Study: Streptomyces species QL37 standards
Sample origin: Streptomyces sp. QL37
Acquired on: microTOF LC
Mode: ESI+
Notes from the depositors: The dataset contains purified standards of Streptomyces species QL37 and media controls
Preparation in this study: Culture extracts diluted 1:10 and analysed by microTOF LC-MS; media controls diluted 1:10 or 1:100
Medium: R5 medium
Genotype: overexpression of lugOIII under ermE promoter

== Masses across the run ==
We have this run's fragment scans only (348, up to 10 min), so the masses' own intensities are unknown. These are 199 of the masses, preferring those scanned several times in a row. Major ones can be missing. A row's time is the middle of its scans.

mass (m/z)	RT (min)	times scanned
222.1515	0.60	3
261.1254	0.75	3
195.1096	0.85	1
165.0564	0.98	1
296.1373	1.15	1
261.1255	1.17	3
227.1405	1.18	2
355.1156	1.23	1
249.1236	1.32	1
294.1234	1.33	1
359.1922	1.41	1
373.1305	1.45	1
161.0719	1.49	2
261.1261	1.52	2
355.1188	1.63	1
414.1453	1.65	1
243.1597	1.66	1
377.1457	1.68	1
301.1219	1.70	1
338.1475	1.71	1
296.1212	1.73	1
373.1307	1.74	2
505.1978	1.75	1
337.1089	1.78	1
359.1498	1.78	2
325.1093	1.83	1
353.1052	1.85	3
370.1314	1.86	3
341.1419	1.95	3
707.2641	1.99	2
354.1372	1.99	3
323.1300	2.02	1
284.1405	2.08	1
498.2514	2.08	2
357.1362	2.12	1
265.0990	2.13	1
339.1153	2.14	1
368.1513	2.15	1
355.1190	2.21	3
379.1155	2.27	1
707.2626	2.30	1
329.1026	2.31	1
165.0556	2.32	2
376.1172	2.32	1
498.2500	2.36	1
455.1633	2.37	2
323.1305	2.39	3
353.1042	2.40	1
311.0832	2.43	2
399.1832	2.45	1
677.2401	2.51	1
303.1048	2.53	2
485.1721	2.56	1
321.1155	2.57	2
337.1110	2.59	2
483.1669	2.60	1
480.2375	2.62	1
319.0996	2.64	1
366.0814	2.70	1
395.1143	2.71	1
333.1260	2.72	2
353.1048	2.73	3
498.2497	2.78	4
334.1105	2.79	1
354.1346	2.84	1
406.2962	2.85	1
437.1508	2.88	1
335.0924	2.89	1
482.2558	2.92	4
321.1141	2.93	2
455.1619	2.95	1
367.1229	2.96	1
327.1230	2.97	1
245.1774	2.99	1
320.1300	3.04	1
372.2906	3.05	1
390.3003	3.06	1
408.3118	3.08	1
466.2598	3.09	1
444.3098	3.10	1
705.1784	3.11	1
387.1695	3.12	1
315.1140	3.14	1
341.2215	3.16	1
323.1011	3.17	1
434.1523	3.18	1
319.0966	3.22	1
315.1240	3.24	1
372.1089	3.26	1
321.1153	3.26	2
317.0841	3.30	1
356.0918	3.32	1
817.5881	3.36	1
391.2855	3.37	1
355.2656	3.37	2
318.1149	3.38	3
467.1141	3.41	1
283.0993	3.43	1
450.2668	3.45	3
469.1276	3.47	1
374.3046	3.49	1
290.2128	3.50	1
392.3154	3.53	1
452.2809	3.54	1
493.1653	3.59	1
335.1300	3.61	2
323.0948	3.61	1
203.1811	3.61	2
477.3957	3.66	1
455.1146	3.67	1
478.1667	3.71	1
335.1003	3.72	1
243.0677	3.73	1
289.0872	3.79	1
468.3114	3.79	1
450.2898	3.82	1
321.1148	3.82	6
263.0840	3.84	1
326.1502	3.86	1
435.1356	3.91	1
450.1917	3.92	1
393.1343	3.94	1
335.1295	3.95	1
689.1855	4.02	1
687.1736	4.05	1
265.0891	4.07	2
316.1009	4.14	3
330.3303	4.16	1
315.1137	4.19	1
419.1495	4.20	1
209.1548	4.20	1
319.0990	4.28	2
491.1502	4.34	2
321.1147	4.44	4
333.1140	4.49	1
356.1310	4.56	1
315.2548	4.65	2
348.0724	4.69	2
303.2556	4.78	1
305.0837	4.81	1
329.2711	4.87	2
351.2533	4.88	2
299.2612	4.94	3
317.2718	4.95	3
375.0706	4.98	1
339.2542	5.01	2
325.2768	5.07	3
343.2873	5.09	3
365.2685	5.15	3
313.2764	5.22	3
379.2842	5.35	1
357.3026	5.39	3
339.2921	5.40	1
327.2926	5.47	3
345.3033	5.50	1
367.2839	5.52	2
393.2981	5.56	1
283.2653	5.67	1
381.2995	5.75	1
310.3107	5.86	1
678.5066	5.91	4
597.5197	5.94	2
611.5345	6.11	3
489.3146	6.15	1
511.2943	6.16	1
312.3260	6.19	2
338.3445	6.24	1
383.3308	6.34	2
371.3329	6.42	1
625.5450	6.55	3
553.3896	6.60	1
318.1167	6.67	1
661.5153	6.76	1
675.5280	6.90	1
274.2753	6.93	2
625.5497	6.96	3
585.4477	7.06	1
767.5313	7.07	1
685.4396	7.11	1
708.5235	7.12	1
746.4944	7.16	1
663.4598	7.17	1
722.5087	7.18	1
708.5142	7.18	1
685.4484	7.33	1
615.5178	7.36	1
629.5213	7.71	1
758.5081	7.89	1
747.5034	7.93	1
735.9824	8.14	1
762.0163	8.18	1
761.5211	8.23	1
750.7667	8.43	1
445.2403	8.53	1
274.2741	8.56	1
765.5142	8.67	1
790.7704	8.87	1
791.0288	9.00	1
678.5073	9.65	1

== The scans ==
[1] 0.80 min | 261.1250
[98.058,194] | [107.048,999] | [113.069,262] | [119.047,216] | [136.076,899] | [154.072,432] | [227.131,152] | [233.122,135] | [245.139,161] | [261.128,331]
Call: Tentatively cyclo(tyrosyl-prolyl), O=C1NC(Cc2ccc(O)cc2)C(=O)N2CCCC12 or a related isomer (C14H16N2O3, [M+H]+).
Annotated peaks: 107.048: C7H7O+; 113.069: C5H9N2O+; 136.076: C8H10NO+

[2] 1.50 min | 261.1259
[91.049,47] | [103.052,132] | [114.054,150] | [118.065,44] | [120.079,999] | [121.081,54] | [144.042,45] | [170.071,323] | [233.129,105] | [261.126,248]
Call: Level 3: C14H16N2O3 | [M+H]+ | cyclo(Phe-4-Hyp) or isomer | C12CC(O)CN1C(=O)C(Cc1ccccc1)NC2=O.
Annotated peaks: 114.054: C5H8NO2+; 120.079: C8H10N+; 233.129: C13H17N2O2+ (CO lost); 261.126: C14H17N2O3+ (precursor)

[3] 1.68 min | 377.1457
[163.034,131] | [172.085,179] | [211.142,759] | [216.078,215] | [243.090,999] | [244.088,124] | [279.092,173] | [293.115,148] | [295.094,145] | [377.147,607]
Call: Tentatively Riboflavin, Cc1cc2nc3c(=O)[nH]c(=O)nc-3n(CC(O)C(O)C(O)CO)c2cc1C (C17H20N4O6, [M+H]+).
Candidates for C17H20N4O6 [M+H]+, with the chance of each: Riboflavin, Cc1cc2nc3c(=O)[nH]c(=O)nc-3n(CC(O)C(O)C(O)CO)c2cc1C (58%); Cc1ccc2c(nc3c(=O)[nH]c(=O)nc-3n2CC(O)C(O)C(O)CO)c1C (9%); none of these (33%)
Annotated peaks: 163.034: C4H7N2O5+; 172.085: C10H10N3+; 243.090: C12H11N4O2+; 244.088: C16H10N3+; 293.115: C14H17N2O5+ (C3H4N2O lost); 295.094: C13H15N2O6+ (C4H6N2 lost); 377.147: C17H21N4O6+ (precursor)

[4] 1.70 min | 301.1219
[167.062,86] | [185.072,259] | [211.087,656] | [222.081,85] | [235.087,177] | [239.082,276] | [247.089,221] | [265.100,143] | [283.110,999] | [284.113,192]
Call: Tentatively 3,4,5-trihydroxy-1-(9H-pyrido[3,4-b]indol-1-yl)pentan-1-one, O=C(CC(O)C(O)CO)c1nccc2c1[nH]c1ccccc12 (C16H16N2O4, [M+H]+). Likely class: Harmala alkaloids.
Candidates for C16H16N2O4 [M+H]+, with the chance of each: 3,4,5-trihydroxy-1-(9H-pyrido[3,4-b]indol-1-yl)pentan-1-one, O=C(CC(O)C(O)CO)c1nccc2c1[nH]c1ccccc12 (52%); none of these (48%)
Annotated peaks: 167.062: C11H7N2+; 185.072: C11H9N2O+; 211.087: C13H11N2O+ (C3H6O3 lost); 235.087: C15H11N2O+; 239.082: C14H11N2O2+ (C2H6O2 lost); 247.089: C16H11N2O+ (3 H2O lost); 265.100: C16H13N2O2+ (2 H2O lost); 283.110: C16H15N2O3+ (H2O lost)

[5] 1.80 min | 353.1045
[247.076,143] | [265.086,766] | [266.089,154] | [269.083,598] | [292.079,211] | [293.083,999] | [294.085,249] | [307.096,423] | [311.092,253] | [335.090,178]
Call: Tentatively COc1cccc2c1C(=O)c1c(O)cc3c(c1C2=O)C(=O)CC(C)(O)C3 or a related isomer (C20H16O6, [M+H]+).
Candidates for C20H16O6 [M+H]+, with the chance of each: COc1cccc2c1C(=O)c1c(O)cc3c(c1C2=O)C(=O)CC(C)(O)C3 (10%); none of these (90%)
Annotated peaks: 247.076: C17H11O2+; 265.086: C17H13O3+ (C3H4O3 lost); 269.083: C16H13O4+ (C4H4O2 lost); 293.083: C18H13O4+ (C2H4O2 lost); 307.096: C19H15O4+ (CH2O2 lost); 311.092: C18H15O5+ (C2H2O lost); 335.090: C20H15O5+ (H2O lost)

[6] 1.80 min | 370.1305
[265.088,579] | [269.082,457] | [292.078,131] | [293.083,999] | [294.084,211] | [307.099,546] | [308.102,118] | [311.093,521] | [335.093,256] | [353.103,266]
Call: Elutes with scan 5, and together they fit one molecule, C20H16O6, as [M+H]+ there and [M+NH4]+ here. The ion is then C20H20NO6+.
Annotated peaks: 265.088: C17H13O3+; 269.082: C16H13O4+; 292.078: C14H14NO6+ (C6H6 lost); 293.083: C18H13O4+ (C2H7NO2 lost); 307.099: C19H15O4+ (CH5NO2 lost); 311.093: C18H15O5+ (C2H5NO lost); 335.093: C20H15O5+ (H2O + NH3 lost); 353.103: C20H17O6+ (NH3 lost)

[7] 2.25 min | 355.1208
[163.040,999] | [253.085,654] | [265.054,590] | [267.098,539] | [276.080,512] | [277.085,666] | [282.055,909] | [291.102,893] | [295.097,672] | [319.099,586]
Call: C20H19O6+; most likely C20H18O6 as [M+H]+. No structure assigned.
Annotated peaks: 163.040: C9H7O3+; 253.085: C16H13O3+; 267.098: C17H15O3+ (C3H4O3 lost); 277.085: C18H13O3+ (C2H6O3 lost); 291.102: C19H15O3+ (CH2O2 + H2O lost); 295.097: C18H15O4+ (C2H4O2 lost); 319.099: C20H15O4+ (2 H2O lost)

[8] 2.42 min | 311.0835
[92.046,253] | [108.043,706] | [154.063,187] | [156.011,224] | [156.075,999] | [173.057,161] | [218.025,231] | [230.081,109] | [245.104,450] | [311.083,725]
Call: [M+H]+ of C12H14N4O4S, probably Sulfadimethoxine, COc1cc(NS(=O)(=O)c2ccc(N)cc2)nc(OC)n1.
Candidates for C12H14N4O4S [M+H]+, with the chance of each: Sulfadimethoxine, COc1cc(NS(=O)(=O)c2ccc(N)cc2)nc(OC)n1 (77%); sulphamoprine, COc1cc(OC)nc(NS(=O)(=O)c2ccc(N)cc2)n1 (9%); Sulfadoxine, COc1ncnc(NS(=O)(=O)c2ccc(N)cc2)c1OC (5%); none of these (9%)
Annotated peaks: 156.011: C6H6NO2S+ from *S(=O)(=O)c1ccc(N)cc1; 156.075: C6H10N3O2+ from *Nc1cc(OC)nc(OC)n1; 173.057: C6H9N2O4+; 245.104: C12H13N4O2+ (H2O2S lost); 311.083: C12H15N4O4S+ (precursor)

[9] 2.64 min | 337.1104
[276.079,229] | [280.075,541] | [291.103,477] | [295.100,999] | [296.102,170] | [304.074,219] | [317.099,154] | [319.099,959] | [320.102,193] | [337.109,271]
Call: C20H16O5, [M+H]+: 3-hydroxy-8-methoxy-3-methyl-2,4-dihydrobenzo[a]anthracene-1,7,12-trione or an isomer (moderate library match). COc1cccc2c1C(=O)c1ccc3c(c1C2=O)C(=O)CC(C)(O)C3.
Annotated peaks: 291.103: C19H15O3+ (CH2O2 lost); 295.100: C18H15O4+ (C2H2O lost); 319.099: C20H15O4+ (H2O lost); 337.109: C20H17O5+ (precursor)

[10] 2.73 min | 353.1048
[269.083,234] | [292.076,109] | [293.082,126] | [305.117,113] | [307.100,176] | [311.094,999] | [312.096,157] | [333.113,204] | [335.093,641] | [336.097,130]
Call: Formula C20H16O6, ion [M+H]+. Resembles 3,6-dihydroxy-8-methoxy-3-methyl-2,4-dihydrobenzo[a]anthracene-1,7,12-trione (COc1cccc2c1C(=O)c1c(O)cc3c(c1C2=O)C(=O)CC(C)(O)C3) but not peak for peak; possibly an isomer.
Annotated peaks: 269.083: C16H13O4+ (C4H4O2 lost); 293.082: C18H13O4+ (C2H4O2 lost); 307.100: C19H15O4+ (CH2O2 lost); 311.094: C18H15O5+ (C2H2O lost); 335.093: C20H15O5+ (H2O lost)

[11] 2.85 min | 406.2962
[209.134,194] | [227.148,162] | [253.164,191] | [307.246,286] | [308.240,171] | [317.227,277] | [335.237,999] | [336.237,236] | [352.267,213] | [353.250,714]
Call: Tentatively CC(CCC(N)=O)C1CCC2C3C(O)CC4CC(O)CCC4(C)C3CC(=O)C12C (C24H39NO4, [M+H]+). Likely class: Steroids and steroid derivatives.
Candidates for C24H39NO4 [M+H]+, with the chance of each: CC(CCC(N)=O)C1CCC2C3C(O)CC4CC(O)CCC4(C)C3CC(=O)C12C (51%); none of these (49%)
Annotated peaks: 209.134: C16H17+; 308.240: C22H30N+; 317.227: C24H29+; 335.237: C24H31O+; 352.267: C24H34NO+ (3 H2O lost); 353.250: C24H33O2+ (2 H2O + NH3 lost)

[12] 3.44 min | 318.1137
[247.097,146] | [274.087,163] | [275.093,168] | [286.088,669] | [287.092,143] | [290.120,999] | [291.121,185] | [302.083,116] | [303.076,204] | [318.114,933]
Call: C20H16NO3+; most likely C20H15NO3 as [M+H]+. No structure assigned.
Annotated peaks: 274.087: C18H12NO2+ (C2H4O lost); 286.088: C19H12NO2+ (CH4O lost); 290.120: C19H16NO2+ (CO lost); 302.083: C19H12NO3+ (CH4 lost); 318.114: C20H16NO3+ (precursor)

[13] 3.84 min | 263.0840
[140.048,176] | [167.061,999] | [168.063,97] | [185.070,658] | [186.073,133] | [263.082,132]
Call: Tentatively furan-2-yl(9H-pyrido[3,4-b]indol-1-yl)methanone, O=C(c1ccco1)c1nccc2c1[nH]c1ccccc12 (C16H10N2O2, [M+H]+).
Candidates for C16H10N2O2 [M+H]+, with the chance of each: furan-2-yl(9H-pyrido[3,4-b]indol-1-yl)methanone, O=C(c1ccco1)c1nccc2c1[nH]c1ccccc12 (66%); furan-2-yl(pyrrolo[1,2-a]quinoxalin-4-yl)methanone, O=C(c1ccco1)c1nc2ccccc2n2cccc12 (3%); none of these (31%)
Annotated peaks: 140.048: C10H6N+; 167.061: C11H7N2+ (C5H4O2 lost); 263.082: C16H11N2O2+ (precursor)

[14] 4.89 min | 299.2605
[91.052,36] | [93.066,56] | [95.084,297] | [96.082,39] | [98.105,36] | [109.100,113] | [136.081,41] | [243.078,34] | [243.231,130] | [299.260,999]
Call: C18H35O3+; most likely C18H34O3 as [M+H]+. No structure assigned.
Annotated peaks: 95.084: C7H11+; 109.100: C8H13+; 243.231: C15H31O2+ (C3H4O lost); 299.260: C18H35O3+ (precursor)

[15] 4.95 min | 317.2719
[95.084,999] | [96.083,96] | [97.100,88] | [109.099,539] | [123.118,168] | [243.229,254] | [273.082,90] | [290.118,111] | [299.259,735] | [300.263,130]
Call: Probably MG 15:0, C18H36O4, as [M+H]+.
Annotated peaks: 95.084: C7H11+; 97.100: C7H13+; 109.099: C8H13+; 123.118: C9H15+; 243.229: C15H31O2+ (C3H6O2 lost); 299.259: C18H35O3+ (H2O lost)

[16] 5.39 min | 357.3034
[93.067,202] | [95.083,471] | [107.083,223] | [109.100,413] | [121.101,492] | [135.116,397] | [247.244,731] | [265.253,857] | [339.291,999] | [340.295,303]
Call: C21H40O4, [M+H]+: MG 18:1 or an isomer (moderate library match). The chain is known only by its carbons and double bonds.
Annotated peaks: 109.100: C8H13+; 121.101: C9H13+; 135.116: C10H15+; 247.244: C18H31+; 265.253: C18H33O+ (C3H8O3 lost); 339.291: C21H39O3+ (H2O lost)

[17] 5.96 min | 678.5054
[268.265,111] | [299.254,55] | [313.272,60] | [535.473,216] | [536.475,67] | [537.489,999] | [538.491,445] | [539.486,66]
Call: C36H73NO8P+; most likely C36H72NO8P as [M+H]+. No structure assigned.
Annotated peaks: 268.265: C17H34NO+; 299.254: C18H35O3+; 313.272: C19H37O3+; 535.473: C34H63O4+; 537.489: C34H65O4+

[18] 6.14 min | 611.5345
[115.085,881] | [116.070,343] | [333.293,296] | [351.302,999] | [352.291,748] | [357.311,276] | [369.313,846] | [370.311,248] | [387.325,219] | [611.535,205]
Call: C36H71N2O5+; most likely C36H70N2O5 as [M+H]+. No structure assigned.
Candidates for C36H70N2O5 [M+H]+, with the chance of each: CCCCCCCCCCCCCC(CC(=O)NC(CCCN)C(=O)O)OC(=O)CCCCCCCCCCCC(C)C (in silico) (8%); CCCCCCCCCCCCCCC(=O)OC(CCCCCCCCCCCCC)CC(=O)NC(CCCN)C(=O)O (in silico) (3%); CC(C)CCCCCCCCCCCC(=O)OC(CCCCCCCCCCC(C)C)CC(=O)NC(CCCN)C(=O)O (in silico) (3%); none of these (86%)
Annotated peaks: 115.085: C5H11N2O+; 116.070: C5H10NO2+; 333.293: C21H37N2O+; 351.302: C21H39N2O2+; 357.311: C20H41N2O3+; 369.313: C21H41N2O3+; 387.325: C21H43N2O4+; 611.535: C36H71N2O5+ (precursor)

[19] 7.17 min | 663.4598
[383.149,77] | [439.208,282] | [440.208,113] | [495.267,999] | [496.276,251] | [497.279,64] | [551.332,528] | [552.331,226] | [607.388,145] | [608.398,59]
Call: [M+H]+, C42H63O4P, O=P(Oc1ccc(C(C)(C)C)cc1C(C)(C)C)(Oc1ccc(C(C)(C)C)cc1C(C)(C)C)Oc1ccc(C(C)(C)C)cc1C(C)(C)C, Tris(2,4-di-tert-butylphenyl)phosphate [level 2].
Annotated peaks: 439.208: C26H32O4P+; 495.267: C30H40O4P+; 551.332: C34H48O4P+; 607.388: C38H56O4P+ (C4H8 lost)

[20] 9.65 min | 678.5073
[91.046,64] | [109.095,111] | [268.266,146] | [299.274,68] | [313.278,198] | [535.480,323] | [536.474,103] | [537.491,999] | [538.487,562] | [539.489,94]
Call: Lipid: PE 31:0 (C36H72NO8P, [M+H]+).
Annotated peaks: 268.266: C17H34NO+; 299.274: C22H35+; 535.480: C31H68O4P+; 536.474: C30H67NO4P+; 537.491: C34H65O4+; 538.487: C33H64NO4+

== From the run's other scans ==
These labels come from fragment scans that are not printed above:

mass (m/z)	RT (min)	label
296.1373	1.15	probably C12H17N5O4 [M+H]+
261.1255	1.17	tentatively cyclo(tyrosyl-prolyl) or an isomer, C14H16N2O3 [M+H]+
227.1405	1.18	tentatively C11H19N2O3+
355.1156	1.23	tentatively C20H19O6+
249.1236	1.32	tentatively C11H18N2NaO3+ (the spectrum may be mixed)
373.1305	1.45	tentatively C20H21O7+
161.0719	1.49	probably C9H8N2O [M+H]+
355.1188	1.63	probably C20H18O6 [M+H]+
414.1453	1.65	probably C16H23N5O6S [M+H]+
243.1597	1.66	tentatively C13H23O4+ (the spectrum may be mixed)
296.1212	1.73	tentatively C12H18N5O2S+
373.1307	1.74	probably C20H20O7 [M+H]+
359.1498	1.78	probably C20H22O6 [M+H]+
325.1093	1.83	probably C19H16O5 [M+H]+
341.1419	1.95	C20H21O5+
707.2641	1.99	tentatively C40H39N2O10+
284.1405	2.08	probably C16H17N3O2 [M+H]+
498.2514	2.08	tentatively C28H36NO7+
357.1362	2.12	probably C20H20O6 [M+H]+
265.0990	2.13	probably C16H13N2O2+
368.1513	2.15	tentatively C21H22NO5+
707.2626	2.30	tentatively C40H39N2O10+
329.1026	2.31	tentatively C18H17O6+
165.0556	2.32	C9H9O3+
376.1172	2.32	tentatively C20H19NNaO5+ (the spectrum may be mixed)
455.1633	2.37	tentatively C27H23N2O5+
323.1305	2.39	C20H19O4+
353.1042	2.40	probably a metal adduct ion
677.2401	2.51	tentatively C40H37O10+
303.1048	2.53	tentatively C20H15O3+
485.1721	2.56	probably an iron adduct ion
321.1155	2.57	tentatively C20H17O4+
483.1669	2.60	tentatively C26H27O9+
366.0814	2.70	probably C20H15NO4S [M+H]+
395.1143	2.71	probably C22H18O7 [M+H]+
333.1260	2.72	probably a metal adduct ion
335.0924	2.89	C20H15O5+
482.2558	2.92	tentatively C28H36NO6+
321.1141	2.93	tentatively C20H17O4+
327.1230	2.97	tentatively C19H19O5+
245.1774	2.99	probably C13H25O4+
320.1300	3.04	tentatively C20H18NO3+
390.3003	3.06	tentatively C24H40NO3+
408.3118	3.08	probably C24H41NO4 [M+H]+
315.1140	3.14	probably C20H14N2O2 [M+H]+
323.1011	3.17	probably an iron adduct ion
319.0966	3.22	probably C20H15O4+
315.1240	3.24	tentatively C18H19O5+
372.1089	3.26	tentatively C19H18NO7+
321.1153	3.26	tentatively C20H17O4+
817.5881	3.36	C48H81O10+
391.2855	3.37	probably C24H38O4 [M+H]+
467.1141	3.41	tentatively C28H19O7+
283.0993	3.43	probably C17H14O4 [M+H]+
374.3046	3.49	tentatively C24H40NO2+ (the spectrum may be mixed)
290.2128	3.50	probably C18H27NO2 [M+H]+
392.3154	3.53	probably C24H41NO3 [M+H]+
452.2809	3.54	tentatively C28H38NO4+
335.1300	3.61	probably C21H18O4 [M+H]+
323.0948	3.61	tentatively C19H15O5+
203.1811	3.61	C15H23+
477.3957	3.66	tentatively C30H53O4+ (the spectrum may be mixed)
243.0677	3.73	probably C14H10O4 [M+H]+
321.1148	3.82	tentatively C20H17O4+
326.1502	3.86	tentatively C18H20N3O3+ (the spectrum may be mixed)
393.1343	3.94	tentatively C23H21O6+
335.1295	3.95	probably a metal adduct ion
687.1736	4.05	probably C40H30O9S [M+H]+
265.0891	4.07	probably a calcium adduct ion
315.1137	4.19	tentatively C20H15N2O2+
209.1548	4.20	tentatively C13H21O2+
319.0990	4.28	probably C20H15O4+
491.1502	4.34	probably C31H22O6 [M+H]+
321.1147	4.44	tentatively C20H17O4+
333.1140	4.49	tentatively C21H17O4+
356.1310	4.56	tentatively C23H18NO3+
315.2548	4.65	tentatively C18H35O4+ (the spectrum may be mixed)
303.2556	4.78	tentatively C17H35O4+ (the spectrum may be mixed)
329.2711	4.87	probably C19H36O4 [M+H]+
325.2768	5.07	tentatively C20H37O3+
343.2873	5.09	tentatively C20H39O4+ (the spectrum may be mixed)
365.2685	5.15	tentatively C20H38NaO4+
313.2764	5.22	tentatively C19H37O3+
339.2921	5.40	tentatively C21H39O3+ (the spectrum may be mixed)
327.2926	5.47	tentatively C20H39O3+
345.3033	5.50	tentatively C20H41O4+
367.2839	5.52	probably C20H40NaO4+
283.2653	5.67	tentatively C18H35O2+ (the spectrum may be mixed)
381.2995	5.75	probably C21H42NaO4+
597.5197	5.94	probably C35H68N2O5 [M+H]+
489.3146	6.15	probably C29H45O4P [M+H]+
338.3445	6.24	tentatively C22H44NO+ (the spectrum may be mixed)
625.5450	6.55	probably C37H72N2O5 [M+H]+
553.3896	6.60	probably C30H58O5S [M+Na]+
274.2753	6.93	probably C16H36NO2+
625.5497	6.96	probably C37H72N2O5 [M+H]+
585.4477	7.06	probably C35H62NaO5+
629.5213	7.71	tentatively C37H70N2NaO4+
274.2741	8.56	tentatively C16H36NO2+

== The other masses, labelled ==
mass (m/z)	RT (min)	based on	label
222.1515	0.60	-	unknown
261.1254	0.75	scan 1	tentatively cyclo(tyrosyl-prolyl) or an isomer, C14H16N2O3 [M+H]+
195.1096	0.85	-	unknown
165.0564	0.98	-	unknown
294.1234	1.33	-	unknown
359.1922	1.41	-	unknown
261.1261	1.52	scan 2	tentatively cyclo(Phe-4-Hyp) or an isomer, C14H16N2O3 [M+H]+
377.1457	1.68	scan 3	tentatively Riboflavin, C17H20N4O6 [M+H]+
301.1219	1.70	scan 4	tentatively 3,4,5-trihydroxy-1-(9H-pyrido[3,4-b]indol-1-yl)pentan-1-one, C16H16N2O4 [M+H]+
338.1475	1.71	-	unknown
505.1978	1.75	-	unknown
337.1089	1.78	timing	probably [M+H-2H2O]+ of the molecule that gives 373.1307 (C20H20O7)
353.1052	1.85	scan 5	tentatively COc1cccc2c1C(=O)c1c(O)cc3c(c1C2=O)C(=O)CC(C)(O)C3 or an isomer, C20H16O6 [M+H]+
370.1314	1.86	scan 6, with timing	probably [M+NH4]+ of the molecule that gives 353.1052 (C20H16O6)
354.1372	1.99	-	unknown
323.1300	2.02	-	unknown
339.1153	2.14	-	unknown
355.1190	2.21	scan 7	probably C20H18O6 [M+H]+
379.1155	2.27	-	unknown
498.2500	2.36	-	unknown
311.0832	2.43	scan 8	likely Sulfadimethoxine, C12H14N4O4S [M+H]+, often an added standard
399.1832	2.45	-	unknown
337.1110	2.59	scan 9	tentatively 3-hydroxy-8-methoxy-3-methyl-2,4-dihydrobenzo[a]anthracene-1,7,12-trione or an isomer, C20H16O5 [M+H]+
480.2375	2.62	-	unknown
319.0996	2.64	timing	probably [M+H-H2O]+ of the molecule that gives 337.1110 (C20H16O5)
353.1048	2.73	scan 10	tentatively 3,6-dihydroxy-8-methoxy-3-methyl-2,4-dihydrobenzo[a]anthracene-1,7,12-trione or an isomer, C20H16O6 [M+H]+
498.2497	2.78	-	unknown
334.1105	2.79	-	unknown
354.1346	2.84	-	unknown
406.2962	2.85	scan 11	tentatively CC(CCC(N)=O)C1CCC2C3C(O)CC4CC(O)CCC4(C)C3CC(=O)C12C, C24H39NO4 [M+H]+
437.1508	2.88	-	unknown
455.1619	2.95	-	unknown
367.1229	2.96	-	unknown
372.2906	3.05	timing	probably [M+H-2H2O]+ of the molecule that gives 408.3118 (C24H41NO4)
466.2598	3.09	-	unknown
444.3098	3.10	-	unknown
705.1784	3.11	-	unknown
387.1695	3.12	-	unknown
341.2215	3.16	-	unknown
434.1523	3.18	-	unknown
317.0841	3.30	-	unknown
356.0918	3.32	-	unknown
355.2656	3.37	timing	probably [M+H-2H2O]+ of the molecule that gives 391.2855 (C24H38O4)
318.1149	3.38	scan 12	probably C20H15NO3 [M+H]+
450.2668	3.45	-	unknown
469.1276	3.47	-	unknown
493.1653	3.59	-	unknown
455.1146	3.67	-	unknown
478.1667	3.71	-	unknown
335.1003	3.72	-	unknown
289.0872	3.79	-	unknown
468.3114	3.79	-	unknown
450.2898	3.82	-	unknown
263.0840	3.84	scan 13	tentatively furan-2-yl(9H-pyrido[3,4-b]indol-1-yl)methanone, C16H10N2O2 [M+H]+
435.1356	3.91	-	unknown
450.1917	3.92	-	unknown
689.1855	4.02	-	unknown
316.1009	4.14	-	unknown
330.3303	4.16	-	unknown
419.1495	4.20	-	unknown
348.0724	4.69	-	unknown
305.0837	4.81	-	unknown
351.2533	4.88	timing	probably [M+Na]+ of the molecule that gives 329.2711 (C19H36O4)
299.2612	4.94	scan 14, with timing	probably [M+H-H2O]+ of the molecule that gives 317.2718 (likely MG 15:0)
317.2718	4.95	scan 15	likely MG 15:0, C18H36O4 [M+H]+
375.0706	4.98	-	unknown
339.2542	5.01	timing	probably [M+Na]+ of the molecule that gives 317.2718 (likely MG 15:0)
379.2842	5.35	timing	probably [M+Na]+ of the molecule that gives 357.3026 (tentatively MG 18:1 or an isomer)
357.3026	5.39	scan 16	tentatively MG 18:1 or an isomer, C21H40O4 [M+H]+
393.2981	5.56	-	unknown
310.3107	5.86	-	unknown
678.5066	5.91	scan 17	probably C36H72NO8P [M+H]+
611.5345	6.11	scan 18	probably C36H70N2O5 [M+H]+
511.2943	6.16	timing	probably [M+Na]+ of the molecule that gives 489.3146 (C29H45O4P)
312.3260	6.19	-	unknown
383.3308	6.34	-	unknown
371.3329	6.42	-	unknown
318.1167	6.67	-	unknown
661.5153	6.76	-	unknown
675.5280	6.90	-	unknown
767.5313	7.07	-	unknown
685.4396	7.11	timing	probably [M+Na]+ of the molecule that gives 663.4598 (putatively Tris(2,4-di-tert-butylphenyl)phosphate), usually a lab contaminant
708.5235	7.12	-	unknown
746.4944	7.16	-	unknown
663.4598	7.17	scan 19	putatively Tris(2,4-di-tert-butylphenyl)phosphate, C42H63O4P [M+H]+, usually a lab contaminant
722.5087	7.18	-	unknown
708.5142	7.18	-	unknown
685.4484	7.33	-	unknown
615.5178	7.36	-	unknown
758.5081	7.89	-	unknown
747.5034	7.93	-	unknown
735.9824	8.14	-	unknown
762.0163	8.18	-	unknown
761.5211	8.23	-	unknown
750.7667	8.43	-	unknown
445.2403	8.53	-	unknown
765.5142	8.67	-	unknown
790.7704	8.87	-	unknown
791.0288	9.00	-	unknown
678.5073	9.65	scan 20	PE 31:0, C36H72NO8P [M+H]+

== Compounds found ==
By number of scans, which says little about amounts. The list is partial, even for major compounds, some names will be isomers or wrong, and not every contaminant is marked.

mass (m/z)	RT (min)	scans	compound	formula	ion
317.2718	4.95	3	likely MG 15:0	C18H36O4	[M+H]+
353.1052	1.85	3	tentatively COc1cccc2c1C(=O)c1c(O)cc3c(c1C2=O)C(=O)CC(C)(O)C3 or an isomer	C20H16O6	[M+H]+
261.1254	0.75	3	tentatively cyclo(tyrosyl-prolyl) or an isomer	C14H16N2O3	[M+H]+
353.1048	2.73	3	tentatively 3,6-dihydroxy-8-methoxy-3-methyl-2,4-dihydrobenzo[a]anthracene-1,7,12-trione or an isomer	C20H16O6	[M+H]+
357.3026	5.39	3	tentatively MG 18:1 or an isomer	C21H40O4	[M+H]+
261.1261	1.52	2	tentatively cyclo(Phe-4-Hyp) or an isomer	C14H16N2O3	[M+H]+
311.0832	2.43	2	likely Sulfadimethoxine, often an added standard	C12H14N4O4S	[M+H]+
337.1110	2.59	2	tentatively 3-hydroxy-8-methoxy-3-methyl-2,4-dihydrobenzo[a]anthracene-1,7,12-trione or an isomer	C20H16O5	[M+H]+
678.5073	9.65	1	PE 31:0	C36H72NO8P	[M+H]+
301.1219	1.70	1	tentatively 3,4,5-trihydroxy-1-(9H-pyrido[3,4-b]indol-1-yl)pentan-1-one	C16H16N2O4	[M+H]+
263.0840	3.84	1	tentatively furan-2-yl(9H-pyrido[3,4-b]indol-1-yl)methanone	C16H10N2O2	[M+H]+
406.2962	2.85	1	tentatively CC(CCC(N)=O)C1CCC2C3C(O)CC4CC(O)CCC4(C)C3CC(=O)C12C	C24H39NO4	[M+H]+
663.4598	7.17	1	putatively Tris(2,4-di-tert-butylphenyl)phosphate, usually a lab contaminant	C42H63O4P	[M+H]+
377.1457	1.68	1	tentatively Riboflavin	C17H20N4O6	[M+H]+